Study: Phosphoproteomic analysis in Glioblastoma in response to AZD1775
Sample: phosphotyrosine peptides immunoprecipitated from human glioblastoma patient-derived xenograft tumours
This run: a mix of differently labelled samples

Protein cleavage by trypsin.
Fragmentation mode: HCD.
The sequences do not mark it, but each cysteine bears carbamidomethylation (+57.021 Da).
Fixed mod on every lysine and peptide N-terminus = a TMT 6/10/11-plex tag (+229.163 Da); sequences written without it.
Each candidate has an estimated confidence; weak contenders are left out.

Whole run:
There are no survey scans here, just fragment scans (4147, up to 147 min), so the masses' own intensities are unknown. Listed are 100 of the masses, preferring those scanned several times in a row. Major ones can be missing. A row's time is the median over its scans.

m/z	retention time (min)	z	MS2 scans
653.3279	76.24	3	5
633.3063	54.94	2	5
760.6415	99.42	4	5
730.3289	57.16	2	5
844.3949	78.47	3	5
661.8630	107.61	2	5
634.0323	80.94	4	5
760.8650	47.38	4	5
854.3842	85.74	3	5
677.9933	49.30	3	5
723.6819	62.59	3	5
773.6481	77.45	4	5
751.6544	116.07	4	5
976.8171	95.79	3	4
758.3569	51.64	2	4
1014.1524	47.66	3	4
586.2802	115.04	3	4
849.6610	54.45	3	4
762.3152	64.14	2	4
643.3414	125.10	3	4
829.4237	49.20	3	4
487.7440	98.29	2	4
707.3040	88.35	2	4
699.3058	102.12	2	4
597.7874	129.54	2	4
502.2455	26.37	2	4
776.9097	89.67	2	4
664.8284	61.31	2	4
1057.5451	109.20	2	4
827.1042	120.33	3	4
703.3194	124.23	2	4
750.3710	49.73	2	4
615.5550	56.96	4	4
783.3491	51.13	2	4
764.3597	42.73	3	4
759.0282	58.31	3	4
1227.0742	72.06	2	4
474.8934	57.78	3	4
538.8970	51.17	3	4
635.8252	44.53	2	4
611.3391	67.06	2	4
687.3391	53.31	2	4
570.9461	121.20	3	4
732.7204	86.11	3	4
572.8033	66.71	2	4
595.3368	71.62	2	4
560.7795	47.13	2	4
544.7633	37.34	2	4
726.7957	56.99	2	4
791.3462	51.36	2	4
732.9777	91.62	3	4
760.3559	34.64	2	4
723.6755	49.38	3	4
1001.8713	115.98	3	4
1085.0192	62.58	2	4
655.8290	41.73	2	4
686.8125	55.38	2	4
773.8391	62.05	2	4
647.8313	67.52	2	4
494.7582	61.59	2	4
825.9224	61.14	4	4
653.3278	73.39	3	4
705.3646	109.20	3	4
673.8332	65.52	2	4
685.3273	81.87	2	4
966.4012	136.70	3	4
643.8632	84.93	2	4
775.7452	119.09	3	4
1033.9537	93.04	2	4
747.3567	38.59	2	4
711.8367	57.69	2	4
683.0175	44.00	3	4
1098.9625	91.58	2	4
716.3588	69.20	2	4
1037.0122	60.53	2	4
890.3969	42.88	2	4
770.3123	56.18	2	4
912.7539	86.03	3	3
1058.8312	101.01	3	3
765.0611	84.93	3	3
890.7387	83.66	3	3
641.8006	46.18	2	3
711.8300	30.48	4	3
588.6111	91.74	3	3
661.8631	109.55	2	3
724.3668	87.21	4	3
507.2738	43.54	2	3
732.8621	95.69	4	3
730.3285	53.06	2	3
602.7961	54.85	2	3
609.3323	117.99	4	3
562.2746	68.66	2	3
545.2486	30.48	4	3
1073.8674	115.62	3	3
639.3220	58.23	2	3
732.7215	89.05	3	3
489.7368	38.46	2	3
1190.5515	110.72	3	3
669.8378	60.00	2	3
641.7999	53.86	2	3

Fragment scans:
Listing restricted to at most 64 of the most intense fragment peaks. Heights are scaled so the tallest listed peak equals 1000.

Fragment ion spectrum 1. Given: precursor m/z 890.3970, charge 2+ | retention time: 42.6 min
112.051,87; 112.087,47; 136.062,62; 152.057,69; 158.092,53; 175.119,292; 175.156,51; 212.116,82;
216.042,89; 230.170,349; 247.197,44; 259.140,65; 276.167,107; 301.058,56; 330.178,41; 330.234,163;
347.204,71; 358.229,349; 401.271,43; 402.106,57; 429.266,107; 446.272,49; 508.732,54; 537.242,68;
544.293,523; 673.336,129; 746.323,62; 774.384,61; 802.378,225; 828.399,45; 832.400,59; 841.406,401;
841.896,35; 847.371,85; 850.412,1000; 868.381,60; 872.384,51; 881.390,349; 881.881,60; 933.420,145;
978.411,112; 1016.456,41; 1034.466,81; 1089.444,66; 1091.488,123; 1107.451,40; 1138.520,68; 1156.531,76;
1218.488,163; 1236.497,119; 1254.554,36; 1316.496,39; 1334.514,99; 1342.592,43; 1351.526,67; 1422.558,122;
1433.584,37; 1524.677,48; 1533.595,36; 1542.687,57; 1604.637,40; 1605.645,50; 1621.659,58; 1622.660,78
Assignment: QADEEMTGY[Phospho]VATR
Estimated probability: 99%
Close rivals: none in contention
Peak identities:
| m/z | ion |
|---|---|
| 175.12 | y1 +R |
| 276.17 | y2 +T |
| 347.20 | y3 +A |
| 446.27 | y4 +V |
| 746.32 | y6 +GY[Phospho] |
| 847.37 | y7 +T |
| 978.41 | y8 +M |
| 1107.45 | y9 +E |
| 1236.50 | y10 +E |
| 1351.53 | y11 +D |
| 1422.56 | y12 +A |
| 358.23 | b1 +Q |
| 429.27 | b2 +A |
| 544.29 | b3 +D |
| 673.34 | b4 +E |
| 802.38 | b5 +E |
| 933.42 | b6 +M |
| 1034.47 | b7 +T |
| 1091.49 | b8 +G |
| 1334.51 | b9 +Y[Phospho] |
| 1433.58 | b10 +V |
| 158.09 | y1-NH3 |
| 259.14 | y2-NH3 |
| 330.18 | y3-NH3 |
| 1089.44 | y9-H2O |
| 1218.49 | y10-H2O |
| 1016.46 | b7-H2O |
| 1316.50 | b9-H2O |
| 330.23 | a1 |
| 401.27 | a2 |
| 774.38 | a5 |
| 841.41 | prec-H3PO4 2+ |
| 881.39 | prec-H2O 2+ |
| 881.88 | prec-NH3 2+ |
| 301.06 | int(GY[Phospho]) |
| 402.11 | int(TGY[Phospho]) |
| 112.09 | immonium R-NH3 |
| 216.04 | immonium Y(ph) |
| 230.17 | cleaved tag |

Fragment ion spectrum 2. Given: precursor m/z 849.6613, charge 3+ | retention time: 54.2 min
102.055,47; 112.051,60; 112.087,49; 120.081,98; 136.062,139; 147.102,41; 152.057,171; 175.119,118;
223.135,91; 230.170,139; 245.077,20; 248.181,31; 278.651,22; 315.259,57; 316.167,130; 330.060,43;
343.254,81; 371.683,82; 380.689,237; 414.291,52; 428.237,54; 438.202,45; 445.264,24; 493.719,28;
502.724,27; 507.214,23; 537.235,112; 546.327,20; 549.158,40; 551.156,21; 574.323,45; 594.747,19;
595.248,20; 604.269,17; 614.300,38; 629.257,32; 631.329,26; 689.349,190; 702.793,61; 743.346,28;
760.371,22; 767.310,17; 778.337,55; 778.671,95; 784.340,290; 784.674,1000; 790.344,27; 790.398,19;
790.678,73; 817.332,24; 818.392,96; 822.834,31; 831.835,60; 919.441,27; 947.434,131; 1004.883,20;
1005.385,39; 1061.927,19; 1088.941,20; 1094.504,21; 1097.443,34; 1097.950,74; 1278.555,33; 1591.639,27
Assignment: IACDEEFS[Phospho]DS[Phospho]EDEGEGGRR
Estimated probability: 99%
Close rivals: none in contention
Peak identities:
| m/z | ion |
|---|---|
| 175.12 | y1 +R |
| 445.26 | y4 +GGR |
| 223.14 | y4 2+ |
| 631.33 | y6 +GE |
| 316.17 | y6 2+ |
| 760.37 | y7 +E |
| 380.69 | y7 2+ |
| 438.20 | y8 2+ +D |
| 502.72 | y9 2+ +E |
| 343.25 | b1 +I |
| 414.29 | b2 +A |
| 574.32 | b3 +C |
| 689.35 | b4 +D |
| 818.39 | b5 +E |
| 947.43 | b6 +E |
| 1094.50 | b7 +F |
| 428.24 | y4-NH3 |
| 278.65 | y5-H2O 2+ |
| 614.30 | y6-NH3 |
| 743.35 | y7-NH3 |
| 371.68 | y7-H2O 2+ |
| 493.72 | y9-H2O 2+ |
| 537.24 | y10-H3PO4 2+ |
| 594.75 | y11-H3PO4 2+ |
| 1278.56 | b9-H3PO4 |
| 315.26 | a1 |
| 546.33 | a3 |
| 790.40 | a5 |
| 919.44 | a6 |
| 102.06 | immonium E |
| 112.09 | immonium R-NH3 |
| 120.08 | immonium F |
| 230.17 | cleaved tag |
| 595.25 | y11-H3PO4 2+ 13C |

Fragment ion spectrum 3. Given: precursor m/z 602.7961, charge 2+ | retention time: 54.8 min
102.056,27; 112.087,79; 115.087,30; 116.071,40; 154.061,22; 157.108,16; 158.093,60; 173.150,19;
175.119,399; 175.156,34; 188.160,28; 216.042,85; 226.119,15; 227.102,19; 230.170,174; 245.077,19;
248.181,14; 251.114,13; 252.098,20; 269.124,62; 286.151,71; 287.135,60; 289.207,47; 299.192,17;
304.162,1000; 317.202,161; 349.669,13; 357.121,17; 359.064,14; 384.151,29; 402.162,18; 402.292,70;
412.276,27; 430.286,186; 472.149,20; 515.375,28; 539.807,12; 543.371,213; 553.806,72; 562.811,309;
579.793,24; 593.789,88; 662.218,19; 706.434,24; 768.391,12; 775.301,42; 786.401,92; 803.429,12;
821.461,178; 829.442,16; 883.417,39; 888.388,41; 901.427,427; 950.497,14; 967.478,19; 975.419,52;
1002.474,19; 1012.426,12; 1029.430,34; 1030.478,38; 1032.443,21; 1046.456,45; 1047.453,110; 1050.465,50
Assignment: SILY[Phospho]DER
Estimated probability: 99%
Close rivals: none in contention
Peak identities:
| m/z | ion |
|---|---|
| 175.12 | y1 +R |
| 304.16 | y2 +E |
| 662.22 | y4 +Y[Phospho]D |
| 775.30 | y5 +L |
| 888.39 | y6 +I |
| 317.20 | b1 +S |
| 430.29 | b2 +I |
| 543.37 | b3 +L |
| 786.40 | b4 +Y[Phospho] |
| 901.43 | b5 +D |
| 1030.48 | b6 +E |
| 157.11 | y1-H2O |
| 158.09 | y1-NH3 |
| 286.15 | y2-H2O |
| 287.14 | y2-NH3 |
| 402.16 | y3-NH3 |
| 412.28 | b2-H2O |
| 768.39 | b4-H2O |
| 883.42 | b5-H2O |
| 289.21 | a1 |
| 402.29 | a2 |
| 515.38 | a3 |
| 1002.47 | a6 |
| 553.81 | prec-H3PO4 2+ |
| 593.79 | prec-H2O 2+ |
| 245.08 | int(DE) |
| 357.12 | int(LY[Phospho]) |
| 359.06 | int(Y[Phospho]D) |
| 472.15 | int(LY[Phospho]D) |
| 102.06 | immonium E |
| 112.09 | immonium R-NH3 |
| 216.04 | immonium Y(ph) |
| 230.17 | cleaved tag |

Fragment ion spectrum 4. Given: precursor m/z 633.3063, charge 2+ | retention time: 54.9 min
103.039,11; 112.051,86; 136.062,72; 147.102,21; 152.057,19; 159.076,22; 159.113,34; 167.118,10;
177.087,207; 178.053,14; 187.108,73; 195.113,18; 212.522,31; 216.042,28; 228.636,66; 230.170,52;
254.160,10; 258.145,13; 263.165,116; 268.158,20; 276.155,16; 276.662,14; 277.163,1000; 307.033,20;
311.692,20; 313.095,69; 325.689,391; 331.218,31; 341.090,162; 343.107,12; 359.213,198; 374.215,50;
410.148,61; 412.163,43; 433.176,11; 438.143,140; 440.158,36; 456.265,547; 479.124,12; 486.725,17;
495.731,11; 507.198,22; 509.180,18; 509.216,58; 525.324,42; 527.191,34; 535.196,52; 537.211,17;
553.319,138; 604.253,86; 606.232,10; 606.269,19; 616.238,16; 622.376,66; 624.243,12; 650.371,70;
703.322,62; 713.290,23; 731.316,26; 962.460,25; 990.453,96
Assignment: EPPPPY[Phospho]VSA
Estimated probability: 99%
Close rivals: none in contention
Peak identities:
| m/z | ion |
|---|---|
| 177.09 | y2 +SA |
| 276.16 | y3 +V |
| 616.24 | y5 +PY[Phospho] |
| 713.29 | y6 +P |
| 359.21 | b1 +E |
| 456.27 | b2 +P |
| 553.32 | b3 +P |
| 650.37 | b4 +P |
| 990.45 | b6 +PY[Phospho] |
| 159.08 | y2-H2O |
| 258.15 | y3-H2O |
| 331.22 | a1 |
| 525.32 | a3 |
| 622.38 | a4 |
| 962.46 | a6 |
| 438.14 | int(PPY[Phospho]) |
| 440.16 | int(PY[Phospho]V) |
| 527.19 | int(PY[Phospho]VS) |
| 535.20 | int(PPPY[Phospho]) |
| 537.21 | int(PPY[Phospho]V) |
| 624.24 | int(PPY[Phospho]VS) |
| 731.32 | int(PPPPY[Phospho]V) |
| 216.04 | immonium Y(ph) |
| 230.17 | cleaved tag |

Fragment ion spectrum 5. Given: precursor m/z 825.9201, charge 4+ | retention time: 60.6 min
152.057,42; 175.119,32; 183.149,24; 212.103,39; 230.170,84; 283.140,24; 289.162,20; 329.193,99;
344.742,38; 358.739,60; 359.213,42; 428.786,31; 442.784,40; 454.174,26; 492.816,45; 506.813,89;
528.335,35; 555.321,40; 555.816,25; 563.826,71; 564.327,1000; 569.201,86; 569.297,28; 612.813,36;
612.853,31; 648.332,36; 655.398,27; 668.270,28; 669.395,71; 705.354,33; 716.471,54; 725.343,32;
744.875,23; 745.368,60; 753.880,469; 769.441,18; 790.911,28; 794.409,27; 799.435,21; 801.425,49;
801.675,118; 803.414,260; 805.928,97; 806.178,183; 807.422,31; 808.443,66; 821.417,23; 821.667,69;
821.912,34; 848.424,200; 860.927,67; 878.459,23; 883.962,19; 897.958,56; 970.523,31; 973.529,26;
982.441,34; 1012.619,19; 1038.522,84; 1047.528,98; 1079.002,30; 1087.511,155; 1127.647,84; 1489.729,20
Assignment: EKPAQDPLY[Phospho]DVPNASGGQAGGPQRPGR
Estimated probability: 99%
Close rivals: none in contention
Peak identities:
| m/z | ion |
|---|---|
| 175.12 | y1 +R |
| 329.19 | y3 +PG |
| 569.30 | y12 2+ |
| 612.81 | y13 2+ +S |
| 648.33 | y14 2+ +A |
| 705.35 | y15 2+ +N |
| 753.88 | y16 2+ +P |
| 803.41 | y17 2+ +V |
| 860.93 | y18 2+ +D |
| 982.44 | y19 2+ +Y[Phospho] |
| 1087.51 | y21 2+ +PL |
| 725.34 | y21 3+ |
| 359.21 | b1 +E |
| 716.47 | b2 +K |
| 358.74 | b2 2+ |
| 442.78 | b4 2+ +PA |
| 1012.62 | b5 +Q |
| 506.81 | b5 2+ |
| 1127.65 | b6 +D |
| 564.33 | b6 2+ |
| 612.85 | b7 2+ +P |
| 669.40 | b8 2+ +L |
| 790.91 | b9 2+ +Y[Phospho] |
| 848.42 | b10 2+ +D |
| 897.96 | b11 2+ +V |
| 807.42 | y8-NH3 |
| 878.46 | y9-NH3 |
| 1489.73 | y16-NH3 |
| 744.88 | y16-H2O 2+ |
| 745.37 | y16-NH3 2+ |
| 794.41 | y17-H2O 2+ |
| 1079.00 | y21-NH3 2+ |
| 555.32 | b6-H2O 2+ |
| 555.82 | b6-NH3 2+ |
| 801.43 | prec-H3PO4 4+ |
| 821.42 | prec-H2O 4+ |
| 821.67 | prec-NH3 4+ |
| 212.10 | int(PN) |
| 283.14 | int(PNA) |
| 454.17 | int(PLY[Phospho]) |
| 569.20 | int(DPLY[Phospho]) |
| 668.27 | int(PLY[Phospho]DV) |
| 230.17 | cleaved tag |
| 801.68 | prec-H3PO4 4+ 13C |
| 821.91 | prec-NH3 4+ 13C |

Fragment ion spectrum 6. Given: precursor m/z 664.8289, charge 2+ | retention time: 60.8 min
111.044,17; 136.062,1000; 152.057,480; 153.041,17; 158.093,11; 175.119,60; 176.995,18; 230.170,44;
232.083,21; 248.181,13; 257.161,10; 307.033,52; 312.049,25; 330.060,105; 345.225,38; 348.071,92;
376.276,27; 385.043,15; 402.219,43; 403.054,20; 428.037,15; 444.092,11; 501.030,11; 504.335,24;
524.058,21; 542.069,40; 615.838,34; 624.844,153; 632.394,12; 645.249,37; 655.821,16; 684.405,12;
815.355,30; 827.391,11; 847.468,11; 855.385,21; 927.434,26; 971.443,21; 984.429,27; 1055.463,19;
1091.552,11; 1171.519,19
Assignment: GDY[Phospho]PLEAVR
Estimated probability: 90%
Close rivals: none in contention
Peak identities:
| m/z | ion |
|---|---|
| 175.12 | y1 +R |
| 345.23 | y3 +AV |
| 684.41 | y6 +PLE |
| 927.43 | y7 +Y[Phospho] |
| 402.22 | b2 +GD |
| 645.25 | b3 +Y[Phospho] |
| 855.39 | b5 +PL |
| 984.43 | b6 +E |
| 1055.46 | b7 +A |
| 158.09 | y1-NH3 |
| 257.16 | y2-NH3 |
| 827.39 | a5 |
| 615.84 | prec-H3PO4 2+ |
| 655.82 | prec-H2O 2+ |
| 230.17 | cleaved tag |

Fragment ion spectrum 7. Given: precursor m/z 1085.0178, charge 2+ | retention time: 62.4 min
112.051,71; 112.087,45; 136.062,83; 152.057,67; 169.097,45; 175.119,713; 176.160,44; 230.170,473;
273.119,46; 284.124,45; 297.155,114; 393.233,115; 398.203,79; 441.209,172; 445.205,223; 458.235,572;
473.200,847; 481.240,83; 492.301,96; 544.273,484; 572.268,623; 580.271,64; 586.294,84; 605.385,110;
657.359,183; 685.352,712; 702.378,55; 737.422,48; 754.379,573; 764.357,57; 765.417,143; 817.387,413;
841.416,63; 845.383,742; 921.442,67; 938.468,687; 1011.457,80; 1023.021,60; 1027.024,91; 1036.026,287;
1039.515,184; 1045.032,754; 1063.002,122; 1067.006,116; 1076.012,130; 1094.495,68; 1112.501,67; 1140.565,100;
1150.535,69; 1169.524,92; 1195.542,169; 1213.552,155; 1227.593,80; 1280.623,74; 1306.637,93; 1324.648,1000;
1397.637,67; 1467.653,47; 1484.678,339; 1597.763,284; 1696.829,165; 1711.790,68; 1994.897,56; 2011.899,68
Assignment: Y[Phospho]VLCPSTTPSPAQPADR
Estimated probability: 99%
Close rivals: none in contention
Peak identities:
| m/z | ion |
|---|---|
| 175.12 | y1 +R |
| 458.24 | y4 +PAD |
| 586.29 | y5 +Q |
| 754.38 | y7 +PA |
| 841.42 | y8 +S |
| 938.47 | y9 +P |
| 1039.52 | y10 +T |
| 1140.57 | y11 +T |
| 1227.59 | y12 +S |
| 1324.65 | y13 +P |
| 1484.68 | y14 +C |
| 1597.76 | y15 +L |
| 1696.83 | y16 +V |
| 473.20 | b1 +Y[Phospho] |
| 572.27 | b2 +V |
| 685.35 | b3 +L |
| 845.38 | b4 +C |
| 1711.79 | b13 |
| 1994.90 | b16 +PAD |
| 273.12 | y2-NH3 |
| 441.21 | y4-NH3 |
| 921.44 | y9-NH3 |
| 1306.64 | y13-H2O |
| 1467.65 | y14-NH3 |
| 1011.46 | b6-H2O |
| 1112.50 | b7-H2O |
| 1213.55 | b8-H2O |
| 1397.64 | b10-H2O |
| 445.21 | a1 |
| 544.27 | a2 |
| 657.36 | a3 |
| 817.39 | a4 |
| 1036.03 | prec-H3PO4 2+ |
| 1076.01 | prec-H2O 2+ |
| 169.10 | int(PA) |
| 284.12 | int(PAD) |
| 297.16 | int(PAQ) |
| 481.24 | int(PSPAQ) |
| 580.27 | int(PAQPAD) |
| 112.09 | immonium R-NH3 |
| 230.17 | cleaved tag |

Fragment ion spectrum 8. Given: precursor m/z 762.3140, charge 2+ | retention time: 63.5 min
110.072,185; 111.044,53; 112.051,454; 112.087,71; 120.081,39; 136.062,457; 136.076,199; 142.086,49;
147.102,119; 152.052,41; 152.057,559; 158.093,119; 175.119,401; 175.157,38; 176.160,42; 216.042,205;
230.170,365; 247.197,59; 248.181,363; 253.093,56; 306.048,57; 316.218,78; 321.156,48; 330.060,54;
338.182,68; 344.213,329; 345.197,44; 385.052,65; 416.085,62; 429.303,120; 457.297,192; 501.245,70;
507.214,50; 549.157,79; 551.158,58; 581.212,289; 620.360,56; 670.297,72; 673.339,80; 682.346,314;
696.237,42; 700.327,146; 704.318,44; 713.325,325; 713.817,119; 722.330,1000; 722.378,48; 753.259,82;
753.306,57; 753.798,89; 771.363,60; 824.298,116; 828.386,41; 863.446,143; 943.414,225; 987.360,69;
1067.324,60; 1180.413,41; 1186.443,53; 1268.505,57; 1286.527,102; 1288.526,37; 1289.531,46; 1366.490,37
Assignment: NLY[Phospho]AGDY[Phospho]YR
Estimated probability: 99%
Close rivals: none in contention
Peak identities:
| m/z | ion |
|---|---|
| 175.12 | y1 +R |
| 338.18 | y2 +Y |
| 581.21 | y3 +Y[Phospho] |
| 696.24 | y4 +D |
| 753.26 | y5 +G |
| 824.30 | y6 +A |
| 1067.32 | y7 +Y[Phospho] |
| 1180.41 | y8 +L |
| 344.21 | b1 +N |
| 457.30 | b2 +L |
| 700.33 | b3 +Y[Phospho] |
| 771.36 | b4 +A |
| 828.39 | b5 +G |
| 943.41 | b6 +D |
| 1186.44 | b7 +Y[Phospho] |
| 158.09 | y1-NH3 |
| 321.16 | y2-NH3 |
| 316.22 | a1 |
| 429.30 | a2 |
| 713.33 | prec-H3PO4 2+ |
| 753.31 | prec-H2O 2+ |
| 753.80 | prec-NH3 2+ |
| 416.09 | int(GDY[Phospho]) |
| 112.09 | immonium R-NH3 |
| 136.08 | immonium Y |
| 216.04 | immonium Y(ph) |
| 230.17 | cleaved tag |

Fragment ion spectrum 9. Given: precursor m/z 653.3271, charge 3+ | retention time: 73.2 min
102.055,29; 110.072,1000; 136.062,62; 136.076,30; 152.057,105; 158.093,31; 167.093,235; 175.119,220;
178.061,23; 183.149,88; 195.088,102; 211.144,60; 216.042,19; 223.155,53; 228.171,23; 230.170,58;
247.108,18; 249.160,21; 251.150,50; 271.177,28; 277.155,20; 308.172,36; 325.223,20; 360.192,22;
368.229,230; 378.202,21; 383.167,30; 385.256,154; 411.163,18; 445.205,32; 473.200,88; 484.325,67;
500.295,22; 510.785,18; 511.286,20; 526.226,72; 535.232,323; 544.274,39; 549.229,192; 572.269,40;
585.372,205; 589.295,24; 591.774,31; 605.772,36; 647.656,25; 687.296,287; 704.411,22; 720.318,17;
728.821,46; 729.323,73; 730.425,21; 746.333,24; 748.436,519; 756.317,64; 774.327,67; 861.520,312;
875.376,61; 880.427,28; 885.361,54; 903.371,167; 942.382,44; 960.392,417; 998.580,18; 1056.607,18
Assignment: Y[Phospho]VDSEGHLYTVPIR
Estimated probability: 99%
Close rivals: none in contention
Peak identities:
| m/z | ion |
|---|---|
| 175.12 | y1 +R |
| 385.26 | y3 +PI |
| 484.33 | y4 +V |
| 585.37 | y5 +T |
| 748.44 | y6 +Y |
| 861.52 | y7 +L |
| 998.58 | y8 +H |
| 473.20 | b1 +Y[Phospho] |
| 572.27 | b2 +V |
| 687.30 | b3 +D |
| 774.33 | b4 +S |
| 903.37 | b5 +E |
| 960.39 | b6 +G |
| 549.23 | b7 2+ +H |
| 605.77 | b8 2+ +L |
| 158.09 | y1-NH3 |
| 271.18 | y2-NH3 |
| 368.23 | y3-NH3 |
| 730.43 | y6-H2O |
| 756.32 | b4-H2O |
| 885.36 | b5-H2O |
| 942.38 | b6-H2O |
| 728.82 | b10-H2O 2+ |
| 445.21 | a1 |
| 544.27 | a2 |
| 746.33 | a4 |
| 875.38 | a5 |
| 647.66 | prec-NH3 3+ |
| 167.09 | int(GH-CO) |
| 183.15 | int(PI-CO) |
| 195.09 | int(GH) |
| 211.14 | int(PI) |
| 223.16 | int(HL-CO) |
| 249.16 | int(LY-CO) |
| 251.15 | int(HL) |
| 277.16 | int(LY) |
| 308.17 | int(GHL) |
| 360.19 | int(LYT-H2O) |
| 378.20 | int(LYT) |
| 411.16 | int(SEGH) |
| 102.06 | immonium E |
| 110.07 | immonium H |
| 136.08 | immonium Y |
| 216.04 | immonium Y(ph) |
| 230.17 | cleaved tag |
| 729.32 | b10-H2O 2+ 13C |

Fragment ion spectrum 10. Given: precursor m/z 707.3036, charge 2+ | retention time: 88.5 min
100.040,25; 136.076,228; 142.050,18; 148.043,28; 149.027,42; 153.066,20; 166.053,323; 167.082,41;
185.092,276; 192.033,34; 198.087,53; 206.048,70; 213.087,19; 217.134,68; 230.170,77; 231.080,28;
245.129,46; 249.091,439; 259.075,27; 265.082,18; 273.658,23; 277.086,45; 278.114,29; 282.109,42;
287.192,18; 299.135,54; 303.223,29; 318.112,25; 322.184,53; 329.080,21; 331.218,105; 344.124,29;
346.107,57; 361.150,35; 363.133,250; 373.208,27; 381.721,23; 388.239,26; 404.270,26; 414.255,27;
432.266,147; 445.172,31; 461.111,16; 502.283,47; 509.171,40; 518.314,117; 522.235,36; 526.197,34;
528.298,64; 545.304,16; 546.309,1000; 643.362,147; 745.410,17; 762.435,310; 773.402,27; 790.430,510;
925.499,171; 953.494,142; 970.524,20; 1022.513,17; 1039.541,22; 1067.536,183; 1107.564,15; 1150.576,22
Assignment: TTNPFYNT[Phospho]M[Oxidation]
Estimated probability: 99%
Close rivals: none in contention
Peak identities:
| m/z | ion |
|---|---|
| 166.05 | y1 +M[Oxidation] |
| 461.11 | y3 +NT[Phospho] |
| 331.22 | b1 +T |
| 432.27 | b2 +T |
| 546.31 | b3 +N |
| 643.36 | b4 +P |
| 790.43 | b5 +F |
| 953.49 | b6 +Y |
| 1067.54 | b7 +N |
| 148.04 | y1-H2O |
| 249.09 | y2-H3PO4 |
| 363.13 | y3-H3PO4 |
| 526.20 | y4-H3PO4 |
| 414.26 | b2-H2O |
| 528.30 | b3-H2O |
| 773.40 | b5-NH3 |
| 1150.58 | b8-H3PO4 |
| 303.22 | a1 |
| 404.27 | a2 |
| 518.31 | a3 |
| 762.44 | a5 |
| 925.50 | a6 |
| 1039.54 | a7 |
| 217.13 | int(PF-CO) |
| 245.13 | int(PF) |
| 278.11 | int(YN) |
| 522.24 | int(NPFY) |
| 136.08 | immonium Y |
| 230.17 | cleaved tag |

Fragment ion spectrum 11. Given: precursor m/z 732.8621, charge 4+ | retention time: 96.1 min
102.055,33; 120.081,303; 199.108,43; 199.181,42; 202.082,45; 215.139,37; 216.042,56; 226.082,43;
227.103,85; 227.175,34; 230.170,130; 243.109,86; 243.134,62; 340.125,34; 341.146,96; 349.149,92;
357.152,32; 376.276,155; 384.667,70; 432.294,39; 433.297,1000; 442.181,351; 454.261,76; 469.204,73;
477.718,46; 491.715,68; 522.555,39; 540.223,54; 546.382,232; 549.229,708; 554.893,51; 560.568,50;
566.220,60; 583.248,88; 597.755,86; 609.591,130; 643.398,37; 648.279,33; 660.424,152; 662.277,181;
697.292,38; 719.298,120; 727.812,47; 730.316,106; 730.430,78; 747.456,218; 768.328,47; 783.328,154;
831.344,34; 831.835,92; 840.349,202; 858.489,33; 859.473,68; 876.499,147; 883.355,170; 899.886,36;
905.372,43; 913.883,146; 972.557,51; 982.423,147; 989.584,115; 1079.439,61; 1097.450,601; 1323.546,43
Assignment: SHY[Phospho]ADVDPENQNFLLESNLGK
Estimated probability: 99%
Close rivals: none in contention
Peak identities:
| m/z | ion |
|---|---|
| 376.28 | y1 +K |
| 433.30 | y2 +G |
| 546.38 | y3 +L |
| 660.42 | y4 +N |
| 747.46 | y5 +S |
| 876.50 | y6 +E |
| 989.58 | y7 +L |
| 454.26 | b2 +SH |
| 697.29 | b3 +Y[Phospho] |
| 349.15 | b3 2+ |
| 768.33 | b4 +A |
| 384.67 | b4 2+ |
| 883.36 | b5 +D |
| 442.18 | b5 2+ |
| 982.42 | b6 +V |
| 491.72 | b6 2+ |
| 1097.45 | b7 +D |
| 549.23 | b7 2+ |
| 597.76 | b8 2+ +P |
| 1323.55 | b9 +E |
| 662.28 | b9 2+ |
| 719.30 | b10 2+ +N |
| 783.33 | b11 2+ +Q |
| 840.35 | b12 2+ +N |
| 913.88 | b13 2+ +F |
| 643.40 | y4-NH3 |
| 730.43 | y5-NH3 |
| 858.49 | y6-H2O |
| 859.47 | y6-NH3 |
| 972.56 | y7-NH3 |
| 1079.44 | b7-H2O |
| 540.22 | b7-H2O 2+ |
| 831.34 | b12-H2O 2+ |
| 831.84 | b12-NH3 2+ |
| 905.37 | b13-NH3 2+ |
| 199.11 | int(PE-CO) |
| 199.18 | int(LL-CO) |
| 202.08 | int(SN) |
| 215.14 | int(LE-CO) |
| 227.10 | int(PE) |
| 227.18 | int(LL) |
| 243.11 | int(NQ) |
| 243.13 | int(LE) |
| 341.15 | int(PEN) |
| 357.15 | int(NQN) |
| 469.20 | int(PENQ) |
| 583.25 | int(PENQN) |
| 730.32 | int(PENQNF) |
| 102.06 | immonium E |
| 120.08 | immonium F |
| 216.04 | immonium Y(ph) |
| 230.17 | cleaved tag |

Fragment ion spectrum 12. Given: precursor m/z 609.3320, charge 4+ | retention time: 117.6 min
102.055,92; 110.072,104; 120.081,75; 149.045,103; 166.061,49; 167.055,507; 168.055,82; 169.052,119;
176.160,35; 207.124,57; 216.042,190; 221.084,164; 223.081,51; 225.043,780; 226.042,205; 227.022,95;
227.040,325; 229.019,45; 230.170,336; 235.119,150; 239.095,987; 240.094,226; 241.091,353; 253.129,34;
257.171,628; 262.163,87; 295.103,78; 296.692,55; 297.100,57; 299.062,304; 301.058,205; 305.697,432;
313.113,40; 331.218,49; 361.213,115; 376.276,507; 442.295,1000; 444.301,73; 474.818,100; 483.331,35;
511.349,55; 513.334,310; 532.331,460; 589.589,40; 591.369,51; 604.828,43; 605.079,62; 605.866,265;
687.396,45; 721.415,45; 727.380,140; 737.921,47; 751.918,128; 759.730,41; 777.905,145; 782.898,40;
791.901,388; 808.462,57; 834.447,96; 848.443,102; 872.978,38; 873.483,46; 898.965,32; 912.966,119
Assignment: TIFKDFY[Phospho]ELEPHK
Estimated probability: 99%
Close rivals: none in contention
Peak identities:
| m/z | ion |
|---|---|
| 376.28 | y1 +K |
| 513.33 | y2 +H |
| 257.17 | y2 2+ |
| 305.70 | y3 2+ +P |
| 331.22 | b1 +T |
| 444.30 | b2 +I |
| 591.37 | b3 +F |
| 474.82 | b4 2+ +K |
| 532.33 | b5 2+ +D |
| 605.87 | b6 2+ +F |
| 727.38 | b7 2+ +Y[Phospho] |
| 791.90 | b8 2+ +E |
| 848.44 | b9 2+ +L |
| 912.97 | b10 2+ +E |
| 721.42 | y4-H2O |
| 361.21 | y4-H2O 2+ |
| 782.90 | b8-H2O 2+ |
| 604.83 | prec-H2O 4+ |
| 605.08 | prec-NH3 4+ |
| 102.06 | immonium E |
| 110.07 | immonium H |
| 120.08 | immonium F |
| 216.04 | immonium Y(ph) |
| 230.17 | cleaved tag |

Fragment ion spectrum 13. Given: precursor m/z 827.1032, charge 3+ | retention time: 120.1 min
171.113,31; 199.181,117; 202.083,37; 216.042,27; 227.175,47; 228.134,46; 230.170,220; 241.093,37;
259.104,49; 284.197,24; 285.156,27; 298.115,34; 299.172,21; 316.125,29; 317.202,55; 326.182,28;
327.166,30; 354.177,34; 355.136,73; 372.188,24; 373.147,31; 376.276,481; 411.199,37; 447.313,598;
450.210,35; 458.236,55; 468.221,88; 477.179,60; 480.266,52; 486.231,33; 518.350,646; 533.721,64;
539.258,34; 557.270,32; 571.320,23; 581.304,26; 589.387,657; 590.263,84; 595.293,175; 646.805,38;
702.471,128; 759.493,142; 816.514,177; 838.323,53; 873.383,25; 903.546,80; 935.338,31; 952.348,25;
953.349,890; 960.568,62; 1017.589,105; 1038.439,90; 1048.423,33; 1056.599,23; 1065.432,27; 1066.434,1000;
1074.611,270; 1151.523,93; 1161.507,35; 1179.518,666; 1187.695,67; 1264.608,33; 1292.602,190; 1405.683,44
Assignment: SYDY[Phospho]DLIIIGGGSGGLAAAK
Estimated probability: 99%
Close rivals: none in contention
Peak identities:
| m/z | ion |
|---|---|
| 376.28 | y1 +K |
| 447.31 | y2 +A |
| 518.35 | y3 +A |
| 589.39 | y4 +A |
| 702.47 | y5 +L |
| 759.49 | y6 +G |
| 816.51 | y7 +G |
| 903.55 | y8 +S |
| 960.57 | y9 +G |
| 1017.59 | y10 +G |
| 1074.61 | y11 +G |
| 1187.70 | y12 +I |
| 317.20 | b1 +S |
| 480.27 | b2 +Y |
| 595.29 | b3 +D |
| 838.32 | b4 +Y[Phospho] |
| 953.35 | b5 +D |
| 1066.43 | b6 +L |
| 1179.52 | b7 +I |
| 1292.60 | b8 +I |
| 1405.68 | b9 +I |
| 1056.60 | y11-H2O |
| 935.34 | b5-H2O |
| 1048.42 | b6-H2O |
| 1161.51 | b7-H2O |
| 1038.44 | a6 |
| 1151.52 | a7 |
| 1264.61 | a8 |
| 171.11 | int(IG) |
| 199.18 | int(LI-CO) |
| 202.08 | int(GGS) |
| 227.18 | int(LI) |
| 228.13 | int(IGG) |
| 259.10 | int(GGGS) |
| 284.20 | int(IIG) |
| 285.16 | int(IGGG) |
| 299.17 | int(GGLA) |
| 216.04 | immonium Y(ph) |
| 230.17 | cleaved tag |

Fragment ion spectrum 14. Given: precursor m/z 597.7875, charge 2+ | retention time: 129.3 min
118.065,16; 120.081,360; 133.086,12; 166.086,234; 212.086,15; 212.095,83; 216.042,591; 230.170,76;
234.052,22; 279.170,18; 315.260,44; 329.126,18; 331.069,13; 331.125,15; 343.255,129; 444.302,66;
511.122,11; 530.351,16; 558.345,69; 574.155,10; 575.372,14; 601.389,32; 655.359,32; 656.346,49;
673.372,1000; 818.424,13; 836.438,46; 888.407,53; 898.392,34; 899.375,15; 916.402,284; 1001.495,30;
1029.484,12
Assignment: ITNDY[Phospho]IF
Estimated probability: 99%
Close rivals: none in contention
Peak identities:
| m/z | ion |
|---|---|
| 166.09 | y1 +F |
| 279.17 | y2 +I |
| 343.26 | b1 +I |
| 444.30 | b2 +T |
| 558.35 | b3 +N |
| 673.37 | b4 +D |
| 916.40 | b5 +Y[Phospho] |
| 1029.48 | b6 +I |
| 655.36 | b4-H2O |
| 656.35 | b4-NH3 |
| 898.39 | b5-H2O |
| 899.38 | b5-NH3 |
| 315.26 | a1 |
| 530.35 | a3 |
| 888.41 | a5 |
| 1001.50 | a6 |
| 331.13 | int(TND) |
| 574.16 | int(TNDY[Phospho]) |
| 120.08 | immonium F |
| 216.04 | immonium Y(ph) |
| 230.17 | cleaved tag |

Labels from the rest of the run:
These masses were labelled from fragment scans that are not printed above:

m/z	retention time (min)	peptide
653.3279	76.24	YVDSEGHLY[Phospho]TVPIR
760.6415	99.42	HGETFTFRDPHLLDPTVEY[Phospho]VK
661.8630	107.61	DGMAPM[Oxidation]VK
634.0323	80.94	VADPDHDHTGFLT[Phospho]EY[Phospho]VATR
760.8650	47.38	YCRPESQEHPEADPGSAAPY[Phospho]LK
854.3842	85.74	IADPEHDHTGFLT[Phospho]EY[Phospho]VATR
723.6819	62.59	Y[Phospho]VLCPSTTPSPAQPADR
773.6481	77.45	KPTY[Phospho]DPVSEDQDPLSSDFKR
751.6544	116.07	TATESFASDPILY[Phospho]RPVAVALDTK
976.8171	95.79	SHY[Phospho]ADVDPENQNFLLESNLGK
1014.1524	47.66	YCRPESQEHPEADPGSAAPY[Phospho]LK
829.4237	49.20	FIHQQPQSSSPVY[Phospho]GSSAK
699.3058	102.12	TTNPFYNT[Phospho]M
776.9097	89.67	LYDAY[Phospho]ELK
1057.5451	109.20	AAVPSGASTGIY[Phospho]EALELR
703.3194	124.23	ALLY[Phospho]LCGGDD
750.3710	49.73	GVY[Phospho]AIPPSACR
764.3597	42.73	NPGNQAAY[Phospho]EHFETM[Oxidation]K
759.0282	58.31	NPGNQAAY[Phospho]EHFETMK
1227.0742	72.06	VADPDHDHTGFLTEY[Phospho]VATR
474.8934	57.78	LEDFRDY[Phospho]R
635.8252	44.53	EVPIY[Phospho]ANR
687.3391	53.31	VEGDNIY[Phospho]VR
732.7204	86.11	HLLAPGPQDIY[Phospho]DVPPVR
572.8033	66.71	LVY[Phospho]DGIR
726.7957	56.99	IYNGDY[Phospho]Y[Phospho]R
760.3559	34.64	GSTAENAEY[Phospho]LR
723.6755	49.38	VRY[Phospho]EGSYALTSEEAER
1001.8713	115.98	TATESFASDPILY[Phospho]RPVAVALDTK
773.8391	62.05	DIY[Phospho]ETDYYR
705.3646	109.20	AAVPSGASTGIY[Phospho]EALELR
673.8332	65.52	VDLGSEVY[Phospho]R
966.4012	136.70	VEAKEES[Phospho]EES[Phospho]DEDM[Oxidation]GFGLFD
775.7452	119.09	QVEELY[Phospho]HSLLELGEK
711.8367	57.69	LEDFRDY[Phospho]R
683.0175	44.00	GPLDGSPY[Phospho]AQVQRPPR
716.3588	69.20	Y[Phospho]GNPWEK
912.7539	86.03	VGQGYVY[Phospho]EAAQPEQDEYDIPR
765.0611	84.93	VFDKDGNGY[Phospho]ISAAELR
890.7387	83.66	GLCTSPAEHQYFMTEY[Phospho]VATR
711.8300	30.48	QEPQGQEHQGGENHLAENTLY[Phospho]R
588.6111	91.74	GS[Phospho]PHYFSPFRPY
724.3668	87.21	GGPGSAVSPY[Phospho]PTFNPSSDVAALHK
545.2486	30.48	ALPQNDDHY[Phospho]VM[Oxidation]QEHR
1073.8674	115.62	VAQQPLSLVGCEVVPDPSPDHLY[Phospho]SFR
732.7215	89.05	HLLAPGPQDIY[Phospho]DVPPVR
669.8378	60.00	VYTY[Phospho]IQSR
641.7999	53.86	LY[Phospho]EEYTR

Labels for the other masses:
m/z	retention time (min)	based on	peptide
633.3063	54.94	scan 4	EPPPPY[Phospho]VSA
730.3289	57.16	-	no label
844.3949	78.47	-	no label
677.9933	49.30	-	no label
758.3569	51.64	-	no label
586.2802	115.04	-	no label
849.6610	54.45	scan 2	IACDEEFS[Phospho]DS[Phospho]EDEGEGGRR
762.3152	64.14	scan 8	NLY[Phospho]AGDY[Phospho]YR
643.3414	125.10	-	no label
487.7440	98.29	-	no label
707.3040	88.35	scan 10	TTNPFYNT[Phospho]M[Oxidation]
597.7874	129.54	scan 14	ITNDY[Phospho]IF
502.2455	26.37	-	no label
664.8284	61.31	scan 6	GDY[Phospho]PLEAVR
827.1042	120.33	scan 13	SYDY[Phospho]DLIIIGGGSGGLAAAK
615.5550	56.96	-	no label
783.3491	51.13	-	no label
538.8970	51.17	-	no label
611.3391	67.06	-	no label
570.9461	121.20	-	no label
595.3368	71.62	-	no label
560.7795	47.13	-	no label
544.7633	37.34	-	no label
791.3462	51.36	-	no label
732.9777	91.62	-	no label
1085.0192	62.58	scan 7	Y[Phospho]VLCPSTTPSPAQPADR
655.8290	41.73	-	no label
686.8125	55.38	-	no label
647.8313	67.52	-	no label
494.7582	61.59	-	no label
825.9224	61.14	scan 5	EKPAQDPLY[Phospho]DVPNASGGQAGGPQRPGR
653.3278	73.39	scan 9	Y[Phospho]VDSEGHLYTVPIR
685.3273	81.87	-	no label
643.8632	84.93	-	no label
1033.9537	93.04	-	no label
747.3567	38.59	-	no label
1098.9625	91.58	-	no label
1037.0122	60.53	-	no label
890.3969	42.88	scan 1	QADEEMTGY[Phospho]VATR
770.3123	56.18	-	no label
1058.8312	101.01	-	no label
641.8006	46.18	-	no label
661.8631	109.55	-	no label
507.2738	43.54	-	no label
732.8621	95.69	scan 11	SHY[Phospho]ADVDPENQNFLLESNLGK
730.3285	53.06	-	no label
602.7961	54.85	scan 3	SILY[Phospho]DER
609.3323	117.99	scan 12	TIFKDFY[Phospho]ELEPHK
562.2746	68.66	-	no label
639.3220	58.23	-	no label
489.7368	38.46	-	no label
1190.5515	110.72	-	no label